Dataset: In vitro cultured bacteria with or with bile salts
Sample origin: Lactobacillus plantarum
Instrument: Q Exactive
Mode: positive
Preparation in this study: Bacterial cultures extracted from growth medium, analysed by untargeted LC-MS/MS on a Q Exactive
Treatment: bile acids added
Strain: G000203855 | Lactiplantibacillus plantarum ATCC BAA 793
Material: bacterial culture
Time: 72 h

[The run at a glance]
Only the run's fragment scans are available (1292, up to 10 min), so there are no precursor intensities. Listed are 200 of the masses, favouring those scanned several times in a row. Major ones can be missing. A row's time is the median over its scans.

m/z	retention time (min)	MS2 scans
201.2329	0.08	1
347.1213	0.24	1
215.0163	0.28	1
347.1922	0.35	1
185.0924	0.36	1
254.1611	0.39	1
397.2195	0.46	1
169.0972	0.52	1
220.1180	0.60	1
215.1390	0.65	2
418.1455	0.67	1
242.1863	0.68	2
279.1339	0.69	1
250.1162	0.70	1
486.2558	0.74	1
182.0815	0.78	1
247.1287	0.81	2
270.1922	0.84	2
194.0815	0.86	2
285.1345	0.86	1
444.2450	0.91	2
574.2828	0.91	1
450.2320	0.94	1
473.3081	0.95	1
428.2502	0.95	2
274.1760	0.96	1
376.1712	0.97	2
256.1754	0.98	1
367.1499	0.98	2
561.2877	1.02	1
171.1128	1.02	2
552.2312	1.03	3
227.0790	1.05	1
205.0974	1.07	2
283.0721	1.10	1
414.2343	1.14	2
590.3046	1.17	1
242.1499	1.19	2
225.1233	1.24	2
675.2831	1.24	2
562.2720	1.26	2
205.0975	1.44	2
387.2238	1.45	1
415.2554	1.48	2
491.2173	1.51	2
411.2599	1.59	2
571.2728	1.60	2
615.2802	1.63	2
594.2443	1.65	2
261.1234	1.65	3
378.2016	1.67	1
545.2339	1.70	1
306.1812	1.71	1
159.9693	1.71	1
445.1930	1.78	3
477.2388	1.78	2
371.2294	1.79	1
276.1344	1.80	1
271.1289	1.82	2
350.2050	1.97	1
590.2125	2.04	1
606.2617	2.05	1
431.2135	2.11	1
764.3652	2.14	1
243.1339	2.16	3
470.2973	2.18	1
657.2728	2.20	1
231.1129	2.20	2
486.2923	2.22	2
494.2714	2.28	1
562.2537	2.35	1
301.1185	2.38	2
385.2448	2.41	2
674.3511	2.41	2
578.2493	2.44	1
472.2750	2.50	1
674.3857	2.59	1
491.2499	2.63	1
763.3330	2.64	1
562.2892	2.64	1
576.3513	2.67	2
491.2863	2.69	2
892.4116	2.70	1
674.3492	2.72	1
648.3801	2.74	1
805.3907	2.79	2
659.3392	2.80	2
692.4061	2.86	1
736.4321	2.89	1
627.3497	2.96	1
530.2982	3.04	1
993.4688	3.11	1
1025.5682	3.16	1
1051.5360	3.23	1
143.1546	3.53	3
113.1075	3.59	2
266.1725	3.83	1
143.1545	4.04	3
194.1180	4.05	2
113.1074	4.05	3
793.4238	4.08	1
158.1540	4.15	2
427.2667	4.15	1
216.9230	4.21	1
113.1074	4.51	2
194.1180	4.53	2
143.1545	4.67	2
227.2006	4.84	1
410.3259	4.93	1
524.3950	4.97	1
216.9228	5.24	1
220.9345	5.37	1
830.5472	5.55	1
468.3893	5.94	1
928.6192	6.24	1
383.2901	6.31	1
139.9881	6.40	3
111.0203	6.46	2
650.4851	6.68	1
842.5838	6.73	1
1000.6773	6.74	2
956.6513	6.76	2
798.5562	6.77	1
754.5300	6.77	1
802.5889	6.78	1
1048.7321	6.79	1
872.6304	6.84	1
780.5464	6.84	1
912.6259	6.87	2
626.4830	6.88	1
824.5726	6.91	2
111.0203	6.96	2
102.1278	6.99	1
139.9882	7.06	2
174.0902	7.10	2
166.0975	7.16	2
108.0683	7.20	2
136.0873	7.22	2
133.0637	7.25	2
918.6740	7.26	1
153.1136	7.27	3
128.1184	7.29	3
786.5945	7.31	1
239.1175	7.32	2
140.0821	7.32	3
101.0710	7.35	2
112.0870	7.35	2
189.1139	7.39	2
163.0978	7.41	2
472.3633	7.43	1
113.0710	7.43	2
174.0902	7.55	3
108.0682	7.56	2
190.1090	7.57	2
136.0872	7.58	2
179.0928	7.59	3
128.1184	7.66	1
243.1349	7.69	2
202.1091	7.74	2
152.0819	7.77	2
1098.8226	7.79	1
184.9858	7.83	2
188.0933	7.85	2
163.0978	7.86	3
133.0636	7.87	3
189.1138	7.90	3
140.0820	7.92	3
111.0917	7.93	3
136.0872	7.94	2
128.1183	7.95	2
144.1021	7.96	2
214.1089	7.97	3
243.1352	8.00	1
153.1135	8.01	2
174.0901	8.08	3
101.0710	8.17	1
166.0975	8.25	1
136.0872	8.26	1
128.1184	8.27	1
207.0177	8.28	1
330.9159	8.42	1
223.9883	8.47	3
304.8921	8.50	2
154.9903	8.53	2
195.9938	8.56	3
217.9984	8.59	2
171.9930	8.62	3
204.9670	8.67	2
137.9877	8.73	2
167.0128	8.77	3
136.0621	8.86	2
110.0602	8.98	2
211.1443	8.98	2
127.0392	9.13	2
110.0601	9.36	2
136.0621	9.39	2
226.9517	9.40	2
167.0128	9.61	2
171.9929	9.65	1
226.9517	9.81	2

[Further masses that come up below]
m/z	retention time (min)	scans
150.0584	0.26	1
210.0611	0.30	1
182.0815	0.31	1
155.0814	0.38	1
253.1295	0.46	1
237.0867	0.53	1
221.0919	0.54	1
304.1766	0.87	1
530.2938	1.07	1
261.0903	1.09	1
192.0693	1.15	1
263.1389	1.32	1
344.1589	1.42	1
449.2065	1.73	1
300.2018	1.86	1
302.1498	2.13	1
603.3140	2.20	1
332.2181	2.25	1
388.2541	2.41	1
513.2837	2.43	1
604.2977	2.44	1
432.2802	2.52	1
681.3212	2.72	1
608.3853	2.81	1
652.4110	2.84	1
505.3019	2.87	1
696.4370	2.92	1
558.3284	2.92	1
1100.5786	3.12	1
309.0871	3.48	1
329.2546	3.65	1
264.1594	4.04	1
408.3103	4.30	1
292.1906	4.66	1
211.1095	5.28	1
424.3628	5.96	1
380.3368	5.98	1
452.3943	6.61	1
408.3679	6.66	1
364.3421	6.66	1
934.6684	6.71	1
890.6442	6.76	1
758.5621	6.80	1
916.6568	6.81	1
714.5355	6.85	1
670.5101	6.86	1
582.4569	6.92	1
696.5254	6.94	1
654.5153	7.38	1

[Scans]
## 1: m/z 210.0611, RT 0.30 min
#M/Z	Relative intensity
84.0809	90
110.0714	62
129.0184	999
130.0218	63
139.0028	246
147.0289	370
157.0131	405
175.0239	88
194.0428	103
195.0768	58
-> [M+NH4]+ of C6H8O7, probably Citric acid, O=C(O)CC(O)(CC(=O)O)C(=O)O. Confidence 0.90.
Peak formulas, by exact mass:
- 175.0239 C6H7O6+ (loss of H2O + NH3)
- 157.0131 C6H5O5+ (loss of 2 H2O + NH3)
- 147.0289 C5H7O5+ (loss of CH5NO2)
- 129.0184 C5H5O4+
Structure candidates for C6H8O7 [M+NH4]+, most likely first:
- 90% Citric acid, O=C(O)CC(O)(CC(=O)O)C(=O)O
- 10% none of these

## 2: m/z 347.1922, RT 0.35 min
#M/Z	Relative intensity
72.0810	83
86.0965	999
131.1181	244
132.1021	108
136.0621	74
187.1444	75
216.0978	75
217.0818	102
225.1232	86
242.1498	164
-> [M+H]+ of C14H26N4O6; a weak lead is Ile-Gln-Ser, CCC(C)C(N)C(=O)NC(CCC(N)=O)C(=O)NC(CO)C(=O)O or something close to it. Confidence 0.51.
Peak formulas, by exact mass:
- 242.1498 C11H20N3O3+
- 225.1232 C11H17N2O3+
- 217.0818 C8H13N2O5+
- 216.0978 C8H14N3O4+
- 187.1444 C9H19N2O2+
- 132.1021 C6H14NO2+
- 131.1181 C6H15N2O+
- 86.0965 C5H12N+
- 72.0810 C4H10N+
Structure candidates for C14H26N4O6 [M+H]+, most likely first:
- 20% Ile-Gln-Ser, CCC(C)C(N)C(=O)NC(CCC(N)=O)C(=O)NC(CO)C(=O)O
- 12% Leu-Gln-Ser, CC(C)CC(N)C(=O)NC(CCC(N)=O)C(=O)NC(CO)C(=O)O
- 68% none of these

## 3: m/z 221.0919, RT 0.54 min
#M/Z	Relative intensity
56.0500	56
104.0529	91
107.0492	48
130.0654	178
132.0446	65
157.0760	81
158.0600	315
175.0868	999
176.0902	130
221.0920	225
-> [M+H]+ of C11H12N2O3; best candidate, uncertain: Oxindolylalanine, NC(CC1C(=O)Nc2ccccc21)C(=O)O. Confidence 0.62.
Peak formulas, by exact mass:
- 221.0920 precursor
- 175.0868 C10H11N2O+ (loss of CH2O2)
- 158.0600 C10H8NO+ (loss of CH5NO2)
- 157.0760 C10H9N2+ (loss of CH2O2 + H2O)
- 132.0446 C8H6NO+ (loss of C3H7NO2)
- 130.0654 C9H8N+ (loss of C2H5NO3)
- 107.0492 C7H7O+
- 56.0500 C3H6N+
Structure candidates for C11H12N2O3 [M+H]+, most likely first:
- 62% Oxindolylalanine, NC(CC1C(=O)Nc2ccccc21)C(=O)O
- 4% O=C(O)C1CC2c3ccccc3NOC2N1
- 4% 2-(3-amino-2-oxo-3,4-dihydro-1H-quinolin-4-yl)acetic acid, NC1C(=O)Nc2ccccc2C1CC(=O)O
- 3% O=C(O)C1CC2(O)c3ccccc3NC2N1
- 27% none of these

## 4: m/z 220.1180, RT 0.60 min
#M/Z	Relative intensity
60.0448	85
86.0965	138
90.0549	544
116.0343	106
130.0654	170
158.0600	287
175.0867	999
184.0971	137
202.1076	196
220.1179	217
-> [M+H]+ of C9H17NO5: pantothenic acid, CC(C)(CO)C(O)C(=O)NCCC(=O)O. Confidence 0.93.
Peak formulas, by exact mass:
- 220.1179 precursor
- 202.1076 C9H16NO4+ (loss of H2O)
- 184.0971 C9H14NO3+ (loss of 2 H2O)
- 130.0654 C9H8N+
- 116.0343 C4H6NO3+ (*C(=O)NCCC(=O)O)
- 90.0549 C3H8NO2+
- 86.0965 C5H12N+
- 60.0448 C2H6NO+
Structure candidates for C9H17NO5 [M+H]+, most likely first:
- 93% pantothenic acid, CC(C)(CO)C(O)C(=O)NCCC(=O)O
- 7% none of these

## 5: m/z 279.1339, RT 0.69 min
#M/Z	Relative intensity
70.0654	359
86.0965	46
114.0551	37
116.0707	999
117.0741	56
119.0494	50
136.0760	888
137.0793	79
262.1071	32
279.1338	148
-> [M+H]+ of tyrosyl-proline (C14H18N2O4); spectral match. c1cc(CC(N)C(=O)N2CCCC2C(=O)O)ccc1O.
Peak formulas, by exact mass:
- 279.1338 precursor
- 262.1071 C14H16NO4+ (loss of NH3)
- 136.0760 C8H10NO+ tyrosine immonium
- 119.0494 C8H7O+
- 116.0707 C5H10NO2+ (*N1CCCC1C(=O)O)
- 114.0551 C5H8NO2+ (*N1CCCC1C(=O)O)
- 86.0965 C5H12N+
- 70.0654 C4H8N+ pyrrolinium (proline/pyrrolidine immonium)

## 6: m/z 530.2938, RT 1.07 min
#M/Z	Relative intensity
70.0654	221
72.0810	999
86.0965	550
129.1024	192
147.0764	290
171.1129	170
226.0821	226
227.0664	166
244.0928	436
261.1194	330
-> [M+H]+ of C22H39N7O8; a weak lead is CCC(C)C(N)C(=O)NCC(=O)NC(C(=O)NC(CC(N)=O)C(=O)NC(CCC(N)=O)C(=O)O)C(C)C or something close to it. Confidence 0.51.
Peak formulas, by exact mass:
- 261.1194 C9H17N4O5+
- 244.0928 C9H14N3O5+
- 227.0664 C9H11N2O5+
- 226.0821 C9H12N3O4+
- 171.1129 C8H15N2O2+
- 147.0764 C5H11N2O3+
- 129.1024 C6H13N2O+
- 86.0965 C5H12N+
- 72.0810 C4H10N+
- 70.0654 C4H8N+
Structure candidates for C22H39N7O8 [M+H]+, most likely first:
- 31% CCC(C)C(N)C(=O)NCC(=O)NC(C(=O)NC(CC(N)=O)C(=O)NC(CCC(N)=O)C(=O)O)C(C)C
- 69% none of these

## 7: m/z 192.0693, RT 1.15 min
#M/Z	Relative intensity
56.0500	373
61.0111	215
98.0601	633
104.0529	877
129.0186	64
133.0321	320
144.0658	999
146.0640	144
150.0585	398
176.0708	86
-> [M+H]+ of N-acetyl-dl-methionine (C7H13NO3S); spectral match. CSCCC(NC(C)=O)C(=O)O Alternative with the same formula: CCCC(=O)NC(CS)C(=O)O.
Peak formulas, by exact mass:
- 150.0585 C5H12NO2S+ (loss of C2H2O)
- 146.0640 C6H12NOS+ (loss of CH2O2)
- 144.0658 C6H10NO3+ (loss of CH4S)
- 133.0321 C5H9O2S+ (loss of C2H5NO)
- 104.0529 C4H10NS+ (loss of C3H4O3)
- 98.0601 C5H8NO+ (loss of C2H6O2S)
- 61.0111 C2H5S+
- 56.0500 C3H6N+

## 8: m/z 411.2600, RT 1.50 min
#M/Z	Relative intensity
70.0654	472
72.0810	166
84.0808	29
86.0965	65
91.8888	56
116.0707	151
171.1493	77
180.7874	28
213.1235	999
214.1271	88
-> Likely CC(C)C(N)C(=O)NC(C(=O)N1CCCC1C(=O)N1CCCC1C(=O)O)C(C)C or a close isomer (C20H34N4O5, [M+H]+). Confidence 0.75.
Peak formulas, by exact mass:
- 213.1235 C10H17N2O3+
- 171.1493 C9H19N2O+
- 116.0707 C5H10NO2+
- 86.0965 C5H12N+
- 72.0810 C4H10N+
- 70.0654 C4H8N+

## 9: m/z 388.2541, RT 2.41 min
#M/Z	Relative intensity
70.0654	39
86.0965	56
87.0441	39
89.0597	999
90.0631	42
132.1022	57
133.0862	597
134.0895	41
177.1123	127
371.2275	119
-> [M+NH4]+ of C16H34O9, probably Octaethylene glycol, OCCOCCOCCOCCOCCOCCOCCOCCO. Confidence 0.89.
Peak formulas, by exact mass:
- 371.2275 C16H35O9+ (loss of NH3)
- 177.1123 C8H17O4+ (*CCOCCOCCOCCO)
- 133.0862 C6H13O3+ (*CCOCCOCCO)
- 89.0597 C4H9O2+ (*CCOCCO)
Structure candidates for C16H34O9 [M+NH4]+, most likely first:
- 89% Octaethylene glycol, OCCOCCOCCOCCOCCOCCOCCOCCO
- 11% none of these

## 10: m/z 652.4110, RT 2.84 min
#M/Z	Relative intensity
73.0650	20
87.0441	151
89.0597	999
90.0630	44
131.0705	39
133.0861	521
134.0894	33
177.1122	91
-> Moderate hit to HO-PEG14-OH, OCCOCCOCCOCCOCCOCCOCCOCCOCCOCCOCCOCCOCCOCCO; C28H58O15 as [M+NH4]+. The formula is firmer than the structure.
Peak formulas, by exact mass:
- 177.1122 C8H17O4+
- 133.0861 C6H13O3+
- 131.0705 C6H11O3+
- 89.0597 C4H9O2+
- 87.0441 C4H7O2+
- 73.0650 C4H9O+

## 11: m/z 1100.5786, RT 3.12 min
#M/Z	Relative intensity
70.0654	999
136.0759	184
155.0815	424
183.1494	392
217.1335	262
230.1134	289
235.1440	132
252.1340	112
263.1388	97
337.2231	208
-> [M+H]+ of C55H77N11O13; a weak lead is CCC(C)C(NC(=O)C1CCCN1C(=O)CNC(=O)C1CCCN1C(=O)C(Cc1ccccc1)NC(=O)C1CCCN1C(=O)C(Cc1ccc(O)cc1)NC(=O)C(N)C(C)C)C(=O)N1CCCC1C(=O)NC(CC(N)=O)C(=O)O or something close to it. Confidence 0.56.
Peak formulas, by exact mass:
- 263.1388 C14H19N2O3+
- 252.1340 C12H18N3O3+
- 235.1440 C13H19N2O2+
- 230.1134 C9H16N3O4+
- 217.1335 C13H17N2O+
- 183.1494 C10H19N2O+
- 155.0815 C7H11N2O2+
- 136.0759 C8H10NO+
- 70.0654 C4H8N+

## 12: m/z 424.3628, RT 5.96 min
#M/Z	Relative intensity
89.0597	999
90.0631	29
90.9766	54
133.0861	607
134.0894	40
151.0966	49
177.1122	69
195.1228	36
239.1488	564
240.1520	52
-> Likely Laureth-5, CCCCCCCCCCCCOCCOCCOCCOCCOCCO or a close isomer (C22H46O6, [M+NH4]+). Confidence 0.78.
Peak formulas, by exact mass:
- 239.1488 C10H23O6+
- 151.0966 C6H15O4+
Structure candidates for C22H46O6 [M+NH4]+, most likely first:
- 49% Laureth-5, CCCCCCCCCCCCOCCOCCOCCOCCOCCO
- 17% CCCCCCCCCCC(C)OCCOCCOCCOCCOCCO
- 9% CCCCCCCCCC(CC)OCCOCCOCCOCCOCCO
- 4% CCCCCCCC(CCCC)OCCOCCOCCOCCOCCO
- 21% none of these

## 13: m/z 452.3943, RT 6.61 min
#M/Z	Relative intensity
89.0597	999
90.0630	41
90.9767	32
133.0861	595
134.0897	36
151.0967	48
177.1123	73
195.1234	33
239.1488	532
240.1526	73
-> Likely CCCCCCCCCCCCCCOCCOCCOCCOCCOCCO or a close isomer (C24H50O6, [M+NH4]+). Confidence 0.74.
Peak formulas, by exact mass:
- 239.1488 C10H23O6+
- 151.0967 C6H15O4+

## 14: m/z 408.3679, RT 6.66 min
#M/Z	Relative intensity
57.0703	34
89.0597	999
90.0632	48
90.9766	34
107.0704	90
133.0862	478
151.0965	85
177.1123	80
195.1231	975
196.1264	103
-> [M+NH4]+ of C22H46O5; a weak lead is 2-[2-[2-(2-tetradecoxyethoxy)ethoxy]ethoxy]ethanol, CCCCCCCCCCCCCCOCCOCCOCCOCCO or something close to it. Confidence 0.64.
Peak formulas, by exact mass:
- 195.1231 C8H19O5+
- 151.0965 C6H15O4+
- 107.0704 C4H11O3+

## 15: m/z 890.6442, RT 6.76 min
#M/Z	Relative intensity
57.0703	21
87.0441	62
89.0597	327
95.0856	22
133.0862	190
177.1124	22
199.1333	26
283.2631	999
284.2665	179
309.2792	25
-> Likely CCCCCCCCCCCCCCCC(=O)OCCOCCOCCOCCOCCOCCOCCOCCOCCOCCOCCOCCOCCOCCO or a close isomer (C44H88O16, [M+NH4]+). Confidence 0.73.
Peak formulas, by exact mass:
- 283.2631 C18H35O2+
- 133.0862 C6H13O3+
- 89.0597 C4H9O2+
- 87.0441 C4H7O2+

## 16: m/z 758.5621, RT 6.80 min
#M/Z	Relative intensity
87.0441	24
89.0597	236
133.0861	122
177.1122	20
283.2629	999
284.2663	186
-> [M+NH4]+ of C38H76O13; a weak lead is CCCCCCCCCCCCCCCC(=O)OCCOCCOCCOCCOCCOCCOCCOCCOCCOCCOCCO or something close to it. Confidence 0.68.
Peak formulas, by exact mass:
- 283.2629 C18H35O2+
- 133.0861 C6H13O3+
- 89.0597 C4H9O2+

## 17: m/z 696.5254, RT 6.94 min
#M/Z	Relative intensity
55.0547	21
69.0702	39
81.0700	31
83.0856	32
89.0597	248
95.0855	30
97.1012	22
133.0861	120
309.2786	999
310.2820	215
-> [M+NH4]+ of C36H70O11; a weak lead is CCCCCCCCC=CCCCCCCCC(=O)OCCOCCOCCOCCOCCOCCOCCOCCOCCO or something close to it. Confidence 0.65.
Peak formulas, by exact mass:
- 309.2786 C20H37O2+
- 133.0861 C6H13O3+
- 89.0597 C4H9O2+

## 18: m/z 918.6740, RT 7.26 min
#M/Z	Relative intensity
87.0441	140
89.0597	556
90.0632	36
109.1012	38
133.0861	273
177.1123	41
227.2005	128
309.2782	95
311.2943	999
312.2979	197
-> [M+NH4]+ of C46H92O16; a weak lead is CCCCCCCCCCCCCCCCCC(=O)OCCOCCOCCOCCOCCOCCOCCOCCOCCOCCOCCOCCOCCOCCO or something close to it. Confidence 0.68. Likely class: Fatty Acyls.
Peak formulas, by exact mass:
- 311.2943 C20H39O2+
- 309.2782 C20H37O2+
- 227.2005 C14H27O2+
- 177.1123 C8H17O4+
- 133.0861 C6H13O3+
- 89.0597 C4H9O2+
- 87.0441 C4H7O2+

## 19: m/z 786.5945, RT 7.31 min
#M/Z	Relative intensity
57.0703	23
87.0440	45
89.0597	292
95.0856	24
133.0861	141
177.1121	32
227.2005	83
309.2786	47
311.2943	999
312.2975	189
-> [M+NH4]+ of C40H80O13; a weak lead is CCCCCCCCCCCCCCCCCC(=O)OCCOCCOCCOCCOCCOCCOCCOCCOCCOCCOCCO or something close to it. Confidence 0.67.
Peak formulas, by exact mass:
- 311.2943 C20H39O2+
- 309.2786 C20H37O2+
- 227.2005 C14H27O2+
- 133.0861 C6H13O3+
- 89.0597 C4H9O2+
- 87.0440 C4H7O2+

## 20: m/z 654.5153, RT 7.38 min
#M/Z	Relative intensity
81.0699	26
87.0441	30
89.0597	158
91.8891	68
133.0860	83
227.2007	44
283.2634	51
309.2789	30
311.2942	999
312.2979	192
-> Likely CCCCCCCCCCCCCCCCCC(=O)OCCOCCOCCOCCOCCOCCOCCOCCO or a close isomer (C34H68O10, [M+NH4]+). Confidence 0.72.
Peak formulas, by exact mass:
- 311.2942 C20H39O2+
- 283.2634 C18H35O2+
- 227.2007 C14H27O2+

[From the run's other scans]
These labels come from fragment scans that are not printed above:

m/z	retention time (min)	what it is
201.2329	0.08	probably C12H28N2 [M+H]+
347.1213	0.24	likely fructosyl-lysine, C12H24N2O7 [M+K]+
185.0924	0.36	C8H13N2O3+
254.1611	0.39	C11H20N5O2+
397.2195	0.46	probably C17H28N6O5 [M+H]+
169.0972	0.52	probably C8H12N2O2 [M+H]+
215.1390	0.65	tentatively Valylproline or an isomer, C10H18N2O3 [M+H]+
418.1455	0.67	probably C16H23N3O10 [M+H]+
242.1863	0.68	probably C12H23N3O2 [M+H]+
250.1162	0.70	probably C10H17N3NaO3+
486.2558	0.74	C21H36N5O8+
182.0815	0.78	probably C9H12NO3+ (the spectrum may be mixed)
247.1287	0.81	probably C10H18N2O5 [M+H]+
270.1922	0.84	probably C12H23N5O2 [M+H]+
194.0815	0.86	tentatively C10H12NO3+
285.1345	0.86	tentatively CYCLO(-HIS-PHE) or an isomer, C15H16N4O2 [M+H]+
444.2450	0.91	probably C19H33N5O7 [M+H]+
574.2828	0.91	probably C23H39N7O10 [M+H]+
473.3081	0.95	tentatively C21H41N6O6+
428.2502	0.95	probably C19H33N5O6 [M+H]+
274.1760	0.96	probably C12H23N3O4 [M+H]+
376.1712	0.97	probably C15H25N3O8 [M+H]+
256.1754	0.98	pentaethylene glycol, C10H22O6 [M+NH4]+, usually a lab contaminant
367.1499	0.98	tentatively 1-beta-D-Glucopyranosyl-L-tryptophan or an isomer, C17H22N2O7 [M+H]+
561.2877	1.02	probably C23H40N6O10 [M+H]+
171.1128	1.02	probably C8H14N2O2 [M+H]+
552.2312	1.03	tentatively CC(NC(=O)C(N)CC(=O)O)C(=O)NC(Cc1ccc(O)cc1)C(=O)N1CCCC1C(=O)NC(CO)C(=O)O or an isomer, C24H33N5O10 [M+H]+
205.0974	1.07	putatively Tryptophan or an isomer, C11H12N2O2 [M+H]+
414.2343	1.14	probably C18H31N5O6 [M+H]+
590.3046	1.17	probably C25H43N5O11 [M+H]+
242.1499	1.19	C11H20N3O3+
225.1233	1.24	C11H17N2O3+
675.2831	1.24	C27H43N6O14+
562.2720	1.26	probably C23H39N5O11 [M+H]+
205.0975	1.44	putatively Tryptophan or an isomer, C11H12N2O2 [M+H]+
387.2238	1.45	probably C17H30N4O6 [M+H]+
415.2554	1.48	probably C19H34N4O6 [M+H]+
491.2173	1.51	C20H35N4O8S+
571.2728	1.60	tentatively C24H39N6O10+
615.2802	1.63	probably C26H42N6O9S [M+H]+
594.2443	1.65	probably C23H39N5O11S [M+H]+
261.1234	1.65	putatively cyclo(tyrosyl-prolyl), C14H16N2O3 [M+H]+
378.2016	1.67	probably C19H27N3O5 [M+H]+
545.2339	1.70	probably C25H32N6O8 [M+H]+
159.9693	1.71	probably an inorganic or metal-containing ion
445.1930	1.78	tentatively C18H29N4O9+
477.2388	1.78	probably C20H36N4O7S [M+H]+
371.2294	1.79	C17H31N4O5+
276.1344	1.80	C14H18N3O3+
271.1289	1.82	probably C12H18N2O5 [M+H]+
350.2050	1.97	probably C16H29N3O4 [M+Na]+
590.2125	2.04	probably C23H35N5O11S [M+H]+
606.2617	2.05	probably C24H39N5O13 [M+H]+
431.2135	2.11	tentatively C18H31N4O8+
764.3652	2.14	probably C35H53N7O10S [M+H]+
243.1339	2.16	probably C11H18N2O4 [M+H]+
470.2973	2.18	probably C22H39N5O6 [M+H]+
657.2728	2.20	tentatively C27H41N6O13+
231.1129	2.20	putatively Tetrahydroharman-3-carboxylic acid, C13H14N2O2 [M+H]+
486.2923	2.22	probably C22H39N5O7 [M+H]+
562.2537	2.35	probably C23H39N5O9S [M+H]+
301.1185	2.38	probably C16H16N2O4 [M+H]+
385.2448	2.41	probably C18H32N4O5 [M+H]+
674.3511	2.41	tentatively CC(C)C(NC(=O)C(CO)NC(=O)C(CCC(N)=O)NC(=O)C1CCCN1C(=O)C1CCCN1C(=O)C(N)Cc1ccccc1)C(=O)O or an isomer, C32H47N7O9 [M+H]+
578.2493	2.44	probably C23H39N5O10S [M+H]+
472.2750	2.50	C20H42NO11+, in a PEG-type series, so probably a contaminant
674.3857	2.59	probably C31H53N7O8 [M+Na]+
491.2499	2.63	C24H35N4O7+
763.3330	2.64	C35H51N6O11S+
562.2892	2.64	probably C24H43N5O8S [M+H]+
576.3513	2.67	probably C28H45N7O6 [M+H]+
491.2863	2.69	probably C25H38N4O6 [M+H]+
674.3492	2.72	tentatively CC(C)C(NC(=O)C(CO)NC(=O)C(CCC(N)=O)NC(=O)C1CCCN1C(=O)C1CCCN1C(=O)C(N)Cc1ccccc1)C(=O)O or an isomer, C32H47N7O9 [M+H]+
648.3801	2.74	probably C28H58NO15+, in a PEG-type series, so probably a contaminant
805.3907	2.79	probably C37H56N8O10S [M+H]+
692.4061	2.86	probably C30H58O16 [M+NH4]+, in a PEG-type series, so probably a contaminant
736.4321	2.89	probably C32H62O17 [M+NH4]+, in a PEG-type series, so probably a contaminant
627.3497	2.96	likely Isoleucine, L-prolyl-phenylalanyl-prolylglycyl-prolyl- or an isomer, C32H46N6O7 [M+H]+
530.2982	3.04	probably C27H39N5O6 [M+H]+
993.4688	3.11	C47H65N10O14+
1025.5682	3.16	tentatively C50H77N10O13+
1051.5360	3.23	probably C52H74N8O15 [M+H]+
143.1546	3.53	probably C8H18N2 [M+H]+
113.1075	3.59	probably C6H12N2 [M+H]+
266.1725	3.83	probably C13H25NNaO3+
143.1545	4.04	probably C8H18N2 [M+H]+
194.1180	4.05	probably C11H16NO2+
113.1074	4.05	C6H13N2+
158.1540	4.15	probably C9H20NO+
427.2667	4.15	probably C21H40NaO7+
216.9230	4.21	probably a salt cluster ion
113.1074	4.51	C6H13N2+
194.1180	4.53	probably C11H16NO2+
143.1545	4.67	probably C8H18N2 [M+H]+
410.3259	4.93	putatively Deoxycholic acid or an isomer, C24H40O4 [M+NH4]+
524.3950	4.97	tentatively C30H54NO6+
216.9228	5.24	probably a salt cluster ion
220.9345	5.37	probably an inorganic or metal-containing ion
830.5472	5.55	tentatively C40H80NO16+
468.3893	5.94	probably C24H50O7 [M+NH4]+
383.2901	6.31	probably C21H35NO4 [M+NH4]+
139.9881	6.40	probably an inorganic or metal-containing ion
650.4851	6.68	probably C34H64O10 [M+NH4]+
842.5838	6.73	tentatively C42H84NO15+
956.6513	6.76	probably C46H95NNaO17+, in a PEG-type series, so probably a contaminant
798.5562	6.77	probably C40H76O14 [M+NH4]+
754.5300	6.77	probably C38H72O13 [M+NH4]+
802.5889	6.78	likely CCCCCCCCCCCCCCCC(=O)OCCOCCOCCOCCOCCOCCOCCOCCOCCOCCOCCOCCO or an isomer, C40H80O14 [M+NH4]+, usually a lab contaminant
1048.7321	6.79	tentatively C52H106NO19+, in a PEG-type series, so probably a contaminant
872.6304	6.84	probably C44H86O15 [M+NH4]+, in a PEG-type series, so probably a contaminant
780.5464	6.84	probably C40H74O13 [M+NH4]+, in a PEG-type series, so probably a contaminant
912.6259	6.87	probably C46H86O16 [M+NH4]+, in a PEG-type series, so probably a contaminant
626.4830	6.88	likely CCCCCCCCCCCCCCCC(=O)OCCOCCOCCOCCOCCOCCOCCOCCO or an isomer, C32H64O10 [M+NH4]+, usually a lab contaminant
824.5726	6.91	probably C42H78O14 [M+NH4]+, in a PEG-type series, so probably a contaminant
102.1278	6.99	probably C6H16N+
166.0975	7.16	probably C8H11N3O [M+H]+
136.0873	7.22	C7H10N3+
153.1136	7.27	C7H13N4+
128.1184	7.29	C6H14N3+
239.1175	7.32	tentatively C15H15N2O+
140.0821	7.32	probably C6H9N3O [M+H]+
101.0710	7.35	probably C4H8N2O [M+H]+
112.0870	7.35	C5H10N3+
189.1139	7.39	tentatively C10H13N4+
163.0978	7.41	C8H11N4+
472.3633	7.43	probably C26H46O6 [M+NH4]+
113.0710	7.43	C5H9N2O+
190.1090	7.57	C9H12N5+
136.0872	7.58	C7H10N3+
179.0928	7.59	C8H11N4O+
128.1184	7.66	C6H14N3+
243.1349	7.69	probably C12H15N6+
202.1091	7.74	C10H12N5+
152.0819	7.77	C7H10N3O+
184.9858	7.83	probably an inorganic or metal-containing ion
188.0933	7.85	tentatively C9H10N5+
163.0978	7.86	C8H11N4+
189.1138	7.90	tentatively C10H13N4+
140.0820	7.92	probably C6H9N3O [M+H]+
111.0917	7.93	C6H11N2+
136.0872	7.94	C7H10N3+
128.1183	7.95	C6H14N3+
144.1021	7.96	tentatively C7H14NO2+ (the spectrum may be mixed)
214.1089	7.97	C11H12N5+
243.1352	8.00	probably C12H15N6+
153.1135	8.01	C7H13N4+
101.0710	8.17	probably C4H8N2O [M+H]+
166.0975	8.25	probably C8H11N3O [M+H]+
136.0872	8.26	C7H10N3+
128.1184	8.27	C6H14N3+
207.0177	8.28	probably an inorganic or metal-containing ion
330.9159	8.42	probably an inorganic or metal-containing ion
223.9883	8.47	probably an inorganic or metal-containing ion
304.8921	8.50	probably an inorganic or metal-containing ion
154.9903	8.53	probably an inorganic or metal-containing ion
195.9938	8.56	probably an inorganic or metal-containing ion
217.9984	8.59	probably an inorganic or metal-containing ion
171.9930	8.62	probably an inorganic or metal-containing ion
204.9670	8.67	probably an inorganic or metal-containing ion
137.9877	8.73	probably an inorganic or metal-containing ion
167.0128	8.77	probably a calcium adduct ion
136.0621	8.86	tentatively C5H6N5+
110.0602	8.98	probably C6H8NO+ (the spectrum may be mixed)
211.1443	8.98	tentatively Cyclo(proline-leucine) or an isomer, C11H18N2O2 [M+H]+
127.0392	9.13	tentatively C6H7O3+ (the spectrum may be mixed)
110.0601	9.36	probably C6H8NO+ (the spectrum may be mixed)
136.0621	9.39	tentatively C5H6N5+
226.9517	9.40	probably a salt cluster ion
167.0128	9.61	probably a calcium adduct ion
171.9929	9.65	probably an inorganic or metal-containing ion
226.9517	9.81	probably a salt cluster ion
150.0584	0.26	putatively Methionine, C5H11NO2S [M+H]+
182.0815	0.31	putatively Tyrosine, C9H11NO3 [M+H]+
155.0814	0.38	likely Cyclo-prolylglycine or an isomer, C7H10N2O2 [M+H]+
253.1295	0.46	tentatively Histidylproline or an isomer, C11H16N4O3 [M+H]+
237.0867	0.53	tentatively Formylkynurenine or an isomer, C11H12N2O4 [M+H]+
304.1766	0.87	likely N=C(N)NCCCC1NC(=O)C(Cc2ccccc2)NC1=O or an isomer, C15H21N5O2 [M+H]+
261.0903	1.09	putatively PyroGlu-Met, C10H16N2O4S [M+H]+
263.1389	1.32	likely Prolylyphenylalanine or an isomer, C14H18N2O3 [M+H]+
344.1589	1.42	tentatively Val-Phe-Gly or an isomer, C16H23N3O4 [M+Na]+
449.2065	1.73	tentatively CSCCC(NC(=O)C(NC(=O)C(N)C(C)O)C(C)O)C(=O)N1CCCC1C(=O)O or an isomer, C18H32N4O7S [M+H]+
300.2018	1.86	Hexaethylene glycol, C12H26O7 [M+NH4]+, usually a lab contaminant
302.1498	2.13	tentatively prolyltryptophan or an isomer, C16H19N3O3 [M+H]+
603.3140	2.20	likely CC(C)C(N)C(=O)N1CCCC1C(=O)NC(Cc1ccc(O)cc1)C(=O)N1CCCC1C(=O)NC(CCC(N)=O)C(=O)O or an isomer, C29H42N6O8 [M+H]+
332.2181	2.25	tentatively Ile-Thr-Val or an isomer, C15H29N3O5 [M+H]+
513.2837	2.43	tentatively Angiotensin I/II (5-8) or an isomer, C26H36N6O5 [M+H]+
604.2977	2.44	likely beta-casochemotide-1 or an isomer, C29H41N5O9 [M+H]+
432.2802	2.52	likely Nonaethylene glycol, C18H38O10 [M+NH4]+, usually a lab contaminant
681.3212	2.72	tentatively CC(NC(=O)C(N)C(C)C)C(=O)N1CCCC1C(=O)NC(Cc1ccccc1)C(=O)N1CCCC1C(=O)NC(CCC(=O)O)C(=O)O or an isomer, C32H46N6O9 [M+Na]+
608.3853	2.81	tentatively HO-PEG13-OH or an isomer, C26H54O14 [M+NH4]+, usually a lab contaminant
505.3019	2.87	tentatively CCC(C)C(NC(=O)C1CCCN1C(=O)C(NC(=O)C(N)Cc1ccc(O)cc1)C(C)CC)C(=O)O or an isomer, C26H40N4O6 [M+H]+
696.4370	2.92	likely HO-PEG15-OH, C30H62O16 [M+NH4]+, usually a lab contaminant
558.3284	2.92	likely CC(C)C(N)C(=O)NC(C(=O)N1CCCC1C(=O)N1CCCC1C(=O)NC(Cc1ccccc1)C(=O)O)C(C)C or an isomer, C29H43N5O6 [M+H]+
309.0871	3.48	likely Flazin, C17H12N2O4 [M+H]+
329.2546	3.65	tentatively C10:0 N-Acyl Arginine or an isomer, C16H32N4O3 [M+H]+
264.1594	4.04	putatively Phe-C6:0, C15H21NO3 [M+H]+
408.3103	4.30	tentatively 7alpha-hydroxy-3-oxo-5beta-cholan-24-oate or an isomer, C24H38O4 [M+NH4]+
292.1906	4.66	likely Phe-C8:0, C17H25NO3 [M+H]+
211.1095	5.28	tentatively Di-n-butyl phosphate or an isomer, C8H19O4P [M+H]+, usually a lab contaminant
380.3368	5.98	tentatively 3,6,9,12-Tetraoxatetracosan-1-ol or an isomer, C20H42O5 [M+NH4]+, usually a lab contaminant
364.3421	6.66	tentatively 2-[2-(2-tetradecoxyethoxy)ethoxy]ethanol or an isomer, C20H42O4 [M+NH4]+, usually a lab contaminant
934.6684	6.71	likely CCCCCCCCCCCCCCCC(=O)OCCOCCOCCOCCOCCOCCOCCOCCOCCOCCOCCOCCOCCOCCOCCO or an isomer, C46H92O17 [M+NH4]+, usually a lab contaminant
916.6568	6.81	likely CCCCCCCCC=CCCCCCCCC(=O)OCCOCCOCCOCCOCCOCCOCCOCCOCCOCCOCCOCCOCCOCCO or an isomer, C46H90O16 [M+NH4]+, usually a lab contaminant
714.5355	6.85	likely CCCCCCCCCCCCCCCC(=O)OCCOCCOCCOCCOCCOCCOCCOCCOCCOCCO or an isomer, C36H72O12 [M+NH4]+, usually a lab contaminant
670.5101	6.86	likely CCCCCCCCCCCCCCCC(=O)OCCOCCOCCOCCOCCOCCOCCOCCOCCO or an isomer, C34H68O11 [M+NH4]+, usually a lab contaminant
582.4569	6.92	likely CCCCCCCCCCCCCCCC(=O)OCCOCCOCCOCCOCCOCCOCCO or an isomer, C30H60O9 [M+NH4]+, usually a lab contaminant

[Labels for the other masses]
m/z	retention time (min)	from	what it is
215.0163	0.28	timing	probably [M+Na]+ of the molecule that gives 210.0611 (likely Citric acid)
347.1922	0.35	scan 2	tentatively Ile-Gln-Ser or an isomer, C14H26N4O6 [M+H]+
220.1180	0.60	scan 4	pantothenic acid, C9H17NO5 [M+H]+
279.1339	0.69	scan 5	putatively tyrosyl-proline, C14H18N2O4 [M+H]+
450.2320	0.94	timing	probably [M+Na]+ of the molecule that gives 428.2502 (C19H33N5O6)
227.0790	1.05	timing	probably [M+Na]+ of the molecule that gives 205.0974 (putatively Tryptophan or an isomer)
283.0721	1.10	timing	probably [M+Na]+ of the molecule that gives 261.0903 (putatively PyroGlu-Met)
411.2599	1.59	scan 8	likely CC(C)C(N)C(=O)NC(C(=O)N1CCCC1C(=O)N1CCCC1C(=O)O)C(C)C or an isomer, C20H34N4O5 [M+H]+
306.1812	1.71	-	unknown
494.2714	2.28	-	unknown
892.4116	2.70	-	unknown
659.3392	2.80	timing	probably [M+H]+ of the molecule that gives 681.3212 (C32H46N6O9)
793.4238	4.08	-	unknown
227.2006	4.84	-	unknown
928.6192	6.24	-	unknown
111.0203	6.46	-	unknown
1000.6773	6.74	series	probably an ethoxylated polymer, one of a series 44.026 Da apart in neutral mass
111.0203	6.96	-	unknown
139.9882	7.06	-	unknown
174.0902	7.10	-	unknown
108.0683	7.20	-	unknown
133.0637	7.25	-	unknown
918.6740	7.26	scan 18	tentatively CCCCCCCCCCCCCCCCCC(=O)OCCOCCOCCOCCOCCOCCOCCOCCOCCOCCOCCOCCOCCOCCO or an isomer, C46H92O16 [M+NH4]+, usually a lab contaminant
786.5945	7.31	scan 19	tentatively CCCCCCCCCCCCCCCCCC(=O)OCCOCCOCCOCCOCCOCCOCCOCCOCCOCCOCCO or an isomer, C40H80O13 [M+NH4]+, usually a lab contaminant
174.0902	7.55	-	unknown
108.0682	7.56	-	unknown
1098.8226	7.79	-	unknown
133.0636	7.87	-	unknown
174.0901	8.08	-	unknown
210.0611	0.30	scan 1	likely Citric acid, C6H8O7 [M+NH4]+
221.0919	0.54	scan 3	tentatively Oxindolylalanine, C11H12N2O3 [M+H]+
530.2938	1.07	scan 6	tentatively CCC(C)C(N)C(=O)NCC(=O)NC(C(=O)NC(CC(N)=O)C(=O)NC(CCC(N)=O)C(=O)O)C(C)C or an isomer, C22H39N7O8 [M+H]+
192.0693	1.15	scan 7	putatively N-acetyl-dl-methionine or an isomer, C7H13NO3S [M+H]+
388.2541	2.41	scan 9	likely Octaethylene glycol, C16H34O9 [M+NH4]+, usually a lab contaminant
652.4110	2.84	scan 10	tentatively HO-PEG14-OH or an isomer, C28H58O15 [M+NH4]+, usually a lab contaminant
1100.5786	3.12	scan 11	tentatively CCC(C)C(NC(=O)C1CCCN1C(=O)CNC(=O)C1CCCN1C(=O)C(Cc1ccccc1)NC(=O)C1CCCN1C(=O)C(Cc1ccc(O)cc1)NC(=O)C(N)C(C)C)C(=O)N1CCCC1C(=O)NC(CC(N)=O)C(=O)O or an isomer, C55H77N11O13 [M+H]+
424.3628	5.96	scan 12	likely Laureth-5 or an isomer, C22H46O6 [M+NH4]+, usually a lab contaminant
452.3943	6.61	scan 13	likely CCCCCCCCCCCCCCOCCOCCOCCOCCOCCO or an isomer, C24H50O6 [M+NH4]+, usually a lab contaminant
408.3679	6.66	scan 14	tentatively 2-[2-[2-(2-tetradecoxyethoxy)ethoxy]ethoxy]ethanol or an isomer, C22H46O5 [M+NH4]+, usually a lab contaminant
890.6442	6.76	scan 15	likely CCCCCCCCCCCCCCCC(=O)OCCOCCOCCOCCOCCOCCOCCOCCOCCOCCOCCOCCOCCOCCO or an isomer, C44H88O16 [M+NH4]+, usually a lab contaminant
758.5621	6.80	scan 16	tentatively CCCCCCCCCCCCCCCC(=O)OCCOCCOCCOCCOCCOCCOCCOCCOCCOCCOCCO or an isomer, C38H76O13 [M+NH4]+, usually a lab contaminant
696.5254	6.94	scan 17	tentatively CCCCCCCCC=CCCCCCCCC(=O)OCCOCCOCCOCCOCCOCCOCCOCCOCCO or an isomer, C36H70O11 [M+NH4]+, usually a lab contaminant
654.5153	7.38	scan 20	likely CCCCCCCCCCCCCCCCCC(=O)OCCOCCOCCOCCOCCOCCOCCOCCO or an isomer, C34H68O10 [M+NH4]+, usually a lab contaminant

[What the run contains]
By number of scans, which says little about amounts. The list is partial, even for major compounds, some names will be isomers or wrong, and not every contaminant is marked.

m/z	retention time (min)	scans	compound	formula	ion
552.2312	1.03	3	tentatively CC(NC(=O)C(N)CC(=O)O)C(=O)NC(Cc1ccc(O)cc1)C(=O)N1CCCC1C(=O)NC(CO)C(=O)O or an isomer	C24H33N5O10	[M+H]+
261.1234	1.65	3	putatively cyclo(tyrosyl-prolyl)	C14H16N2O3	[M+H]+
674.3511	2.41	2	tentatively CC(C)C(NC(=O)C(CO)NC(=O)C(CCC(N)=O)NC(=O)C1CCCN1C(=O)C1CCCN1C(=O)C(N)Cc1ccccc1)C(=O)O or an isomer	C32H47N7O9	[M+H]+
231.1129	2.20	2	putatively Tetrahydroharman-3-carboxylic acid	C13H14N2O2	[M+H]+
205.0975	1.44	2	putatively Tryptophan or an isomer	C11H12N2O2	[M+H]+
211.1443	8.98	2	tentatively Cyclo(proline-leucine) or an isomer	C11H18N2O2	[M+H]+
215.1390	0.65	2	tentatively Valylproline or an isomer	C10H18N2O3	[M+H]+
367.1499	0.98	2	tentatively 1-beta-D-Glucopyranosyl-L-tryptophan or an isomer	C17H22N2O7	[M+H]+
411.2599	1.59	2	likely CC(C)C(N)C(=O)NC(C(=O)N1CCCC1C(=O)N1CCCC1C(=O)O)C(C)C or an isomer	C20H34N4O5	[M+H]+
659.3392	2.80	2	tentatively CC(NC(=O)C(N)C(C)C)C(=O)N1CCCC1C(=O)NC(Cc1ccccc1)C(=O)N1CCCC1C(=O)NC(CCC(=O)O)C(=O)O or an isomer	C32H46N6O9	probably [M+H]+
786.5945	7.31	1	tentatively CCCCCCCCCCCCCCCCCC(=O)OCCOCCOCCOCCOCCOCCOCCOCCOCCOCCOCCO or an isomer, usually a lab contaminant	C40H80O13	[M+NH4]+
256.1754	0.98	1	pentaethylene glycol, usually a lab contaminant	C10H22O6	[M+NH4]+
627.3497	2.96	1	likely Isoleucine, L-prolyl-phenylalanyl-prolylglycyl-prolyl- or an isomer	C32H46N6O7	[M+H]+
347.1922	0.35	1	tentatively Ile-Gln-Ser or an isomer	C14H26N4O6	[M+H]+
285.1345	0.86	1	tentatively CYCLO(-HIS-PHE) or an isomer	C15H16N4O2	[M+H]+
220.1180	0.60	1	pantothenic acid	C9H17NO5	[M+H]+
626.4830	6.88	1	likely CCCCCCCCCCCCCCCC(=O)OCCOCCOCCOCCOCCOCCOCCOCCO or an isomer, usually a lab contaminant	C32H64O10	[M+NH4]+
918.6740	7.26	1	tentatively CCCCCCCCCCCCCCCCCC(=O)OCCOCCOCCOCCOCCOCCOCCOCCOCCOCCOCCOCCOCCOCCO or an isomer, usually a lab contaminant	C46H92O16	[M+NH4]+
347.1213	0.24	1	likely fructosyl-lysine	C12H24N2O7	[M+K]+
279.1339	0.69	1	putatively tyrosyl-proline	C14H18N2O4	[M+H]+
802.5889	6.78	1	likely CCCCCCCCCCCCCCCC(=O)OCCOCCOCCOCCOCCOCCOCCOCCOCCOCCOCCOCCO or an isomer, usually a lab contaminant	C40H80O14	[M+NH4]+
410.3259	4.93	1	putatively Deoxycholic acid or an isomer	C24H40O4	[M+NH4]+
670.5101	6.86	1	likely CCCCCCCCCCCCCCCC(=O)OCCOCCOCCOCCOCCOCCOCCOCCOCCO or an isomer, usually a lab contaminant	C34H68O11	[M+NH4]+
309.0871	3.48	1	likely Flazin	C17H12N2O4	[M+H]+
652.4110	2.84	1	tentatively HO-PEG14-OH or an isomer, usually a lab contaminant	C28H58O15	[M+NH4]+
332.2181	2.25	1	tentatively Ile-Thr-Val or an isomer	C15H29N3O5	[M+H]+
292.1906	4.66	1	likely Phe-C8:0	C17H25NO3	[M+H]+
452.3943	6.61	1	likely CCCCCCCCCCCCCCOCCOCCOCCOCCOCCO or an isomer, usually a lab contaminant	C24H50O6	[M+NH4]+
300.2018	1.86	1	Hexaethylene glycol, usually a lab contaminant	C12H26O7	[M+NH4]+
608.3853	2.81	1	tentatively HO-PEG13-OH or an isomer, usually a lab contaminant	C26H54O14	[M+NH4]+
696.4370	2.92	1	likely HO-PEG15-OH, usually a lab contaminant	C30H62O16	[M+NH4]+
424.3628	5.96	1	likely Laureth-5 or an isomer, usually a lab contaminant	C22H46O6	[M+NH4]+
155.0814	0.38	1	likely Cyclo-prolylglycine or an isomer	C7H10N2O2	[M+H]+
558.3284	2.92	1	likely CC(C)C(N)C(=O)NC(C(=O)N1CCCC1C(=O)N1CCCC1C(=O)NC(Cc1ccccc1)C(=O)O)C(C)C or an isomer	C29H43N5O6	[M+H]+
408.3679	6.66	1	tentatively 2-[2-[2-(2-tetradecoxyethoxy)ethoxy]ethoxy]ethanol or an isomer, usually a lab contaminant	C22H46O5	[M+NH4]+
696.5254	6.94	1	tentatively CCCCCCCCC=CCCCCCCCC(=O)OCCOCCOCCOCCOCCOCCOCCOCCOCCO or an isomer, usually a lab contaminant	C36H70O11	[M+NH4]+
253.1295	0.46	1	tentatively Histidylproline or an isomer	C11H16N4O3	[M+H]+
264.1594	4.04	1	putatively Phe-C6:0	C15H21NO3	[M+H]+
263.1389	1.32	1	likely Prolylyphenylalanine or an isomer	C14H18N2O3	[M+H]+
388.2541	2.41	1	likely Octaethylene glycol, usually a lab contaminant	C16H34O9	[M+NH4]+
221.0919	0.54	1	tentatively Oxindolylalanine	C11H12N2O3	[M+H]+
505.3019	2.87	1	tentatively CCC(C)C(NC(=O)C1CCCN1C(=O)C(NC(=O)C(N)Cc1ccc(O)cc1)C(C)CC)C(=O)O or an isomer	C26H40N4O6	[M+H]+
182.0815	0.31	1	putatively Tyrosine	C9H11NO3	[M+H]+
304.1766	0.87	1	likely N=C(N)NCCCC1NC(=O)C(Cc2ccccc2)NC1=O or an isomer	C15H21N5O2	[M+H]+
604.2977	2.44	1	likely beta-casochemotide-1 or an isomer	C29H41N5O9	[M+H]+
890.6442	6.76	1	likely CCCCCCCCCCCCCCCC(=O)OCCOCCOCCOCCOCCOCCOCCOCCOCCOCCOCCOCCOCCOCCO or an isomer, usually a lab contaminant	C44H88O16	[M+NH4]+
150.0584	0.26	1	putatively Methionine	C5H11NO2S	[M+H]+
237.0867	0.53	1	tentatively Formylkynurenine or an isomer	C11H12N2O4	[M+H]+
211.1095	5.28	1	tentatively Di-n-butyl phosphate or an isomer, usually a lab contaminant	C8H19O4P	[M+H]+
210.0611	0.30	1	likely Citric acid	C6H8O7	[M+NH4]+
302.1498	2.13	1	tentatively prolyltryptophan or an isomer	C16H19N3O3	[M+H]+
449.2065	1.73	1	tentatively CSCCC(NC(=O)C(NC(=O)C(N)C(C)O)C(C)O)C(=O)N1CCCC1C(=O)O or an isomer	C18H32N4O7S	[M+H]+
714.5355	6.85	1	likely CCCCCCCCCCCCCCCC(=O)OCCOCCOCCOCCOCCOCCOCCOCCOCCOCCO or an isomer, usually a lab contaminant	C36H72O12	[M+NH4]+
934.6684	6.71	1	likely CCCCCCCCCCCCCCCC(=O)OCCOCCOCCOCCOCCOCCOCCOCCOCCOCCOCCOCCOCCOCCOCCO or an isomer, usually a lab contaminant	C46H92O17	[M+NH4]+
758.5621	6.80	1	tentatively CCCCCCCCCCCCCCCC(=O)OCCOCCOCCOCCOCCOCCOCCOCCOCCOCCOCCO or an isomer, usually a lab contaminant	C38H76O13	[M+NH4]+
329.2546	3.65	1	tentatively C10:0 N-Acyl Arginine or an isomer	C16H32N4O3	[M+H]+
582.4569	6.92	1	likely CCCCCCCCCCCCCCCC(=O)OCCOCCOCCOCCOCCOCCOCCO or an isomer, usually a lab contaminant	C30H60O9	[M+NH4]+
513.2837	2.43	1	tentatively Angiotensin I/II (5-8) or an isomer	C26H36N6O5	[M+H]+
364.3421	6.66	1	tentatively 2-[2-(2-tetradecoxyethoxy)ethoxy]ethanol or an isomer, usually a lab contaminant	C20H42O4	[M+NH4]+
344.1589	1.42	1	tentatively Val-Phe-Gly or an isomer	C16H23N3O4	[M+Na]+
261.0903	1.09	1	putatively PyroGlu-Met	C10H16N2O4S	[M+H]+
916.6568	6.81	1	likely CCCCCCCCC=CCCCCCCCC(=O)OCCOCCOCCOCCOCCOCCOCCOCCOCCOCCOCCOCCOCCOCCO or an isomer, usually a lab contaminant	C46H90O16	[M+NH4]+
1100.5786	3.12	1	tentatively CCC(C)C(NC(=O)C1CCCN1C(=O)CNC(=O)C1CCCN1C(=O)C(Cc1ccccc1)NC(=O)C1CCCN1C(=O)C(Cc1ccc(O)cc1)NC(=O)C(N)C(C)C)C(=O)N1CCCC1C(=O)NC(CC(N)=O)C(=O)O or an isomer	C55H77N11O13	[M+H]+
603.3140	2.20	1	likely CC(C)C(N)C(=O)N1CCCC1C(=O)NC(Cc1ccc(O)cc1)C(=O)N1CCCC1C(=O)NC(CCC(N)=O)C(=O)O or an isomer	C29H42N6O8	[M+H]+
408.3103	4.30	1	tentatively 7alpha-hydroxy-3-oxo-5beta-cholan-24-oate or an isomer	C24H38O4	[M+NH4]+
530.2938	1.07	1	tentatively CCC(C)C(N)C(=O)NCC(=O)NC(C(=O)NC(CC(N)=O)C(=O)NC(CCC(N)=O)C(=O)O)C(C)C or an isomer	C22H39N7O8	[M+H]+
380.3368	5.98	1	tentatively 3,6,9,12-Tetraoxatetracosan-1-ol or an isomer, usually a lab contaminant	C20H42O5	[M+NH4]+
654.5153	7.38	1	likely CCCCCCCCCCCCCCCCCC(=O)OCCOCCOCCOCCOCCOCCOCCOCCO or an isomer, usually a lab contaminant	C34H68O10	[M+NH4]+
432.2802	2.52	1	likely Nonaethylene glycol, usually a lab contaminant	C18H38O10	[M+NH4]+
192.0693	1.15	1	putatively N-acetyl-dl-methionine or an isomer	C7H13NO3S	[M+H]+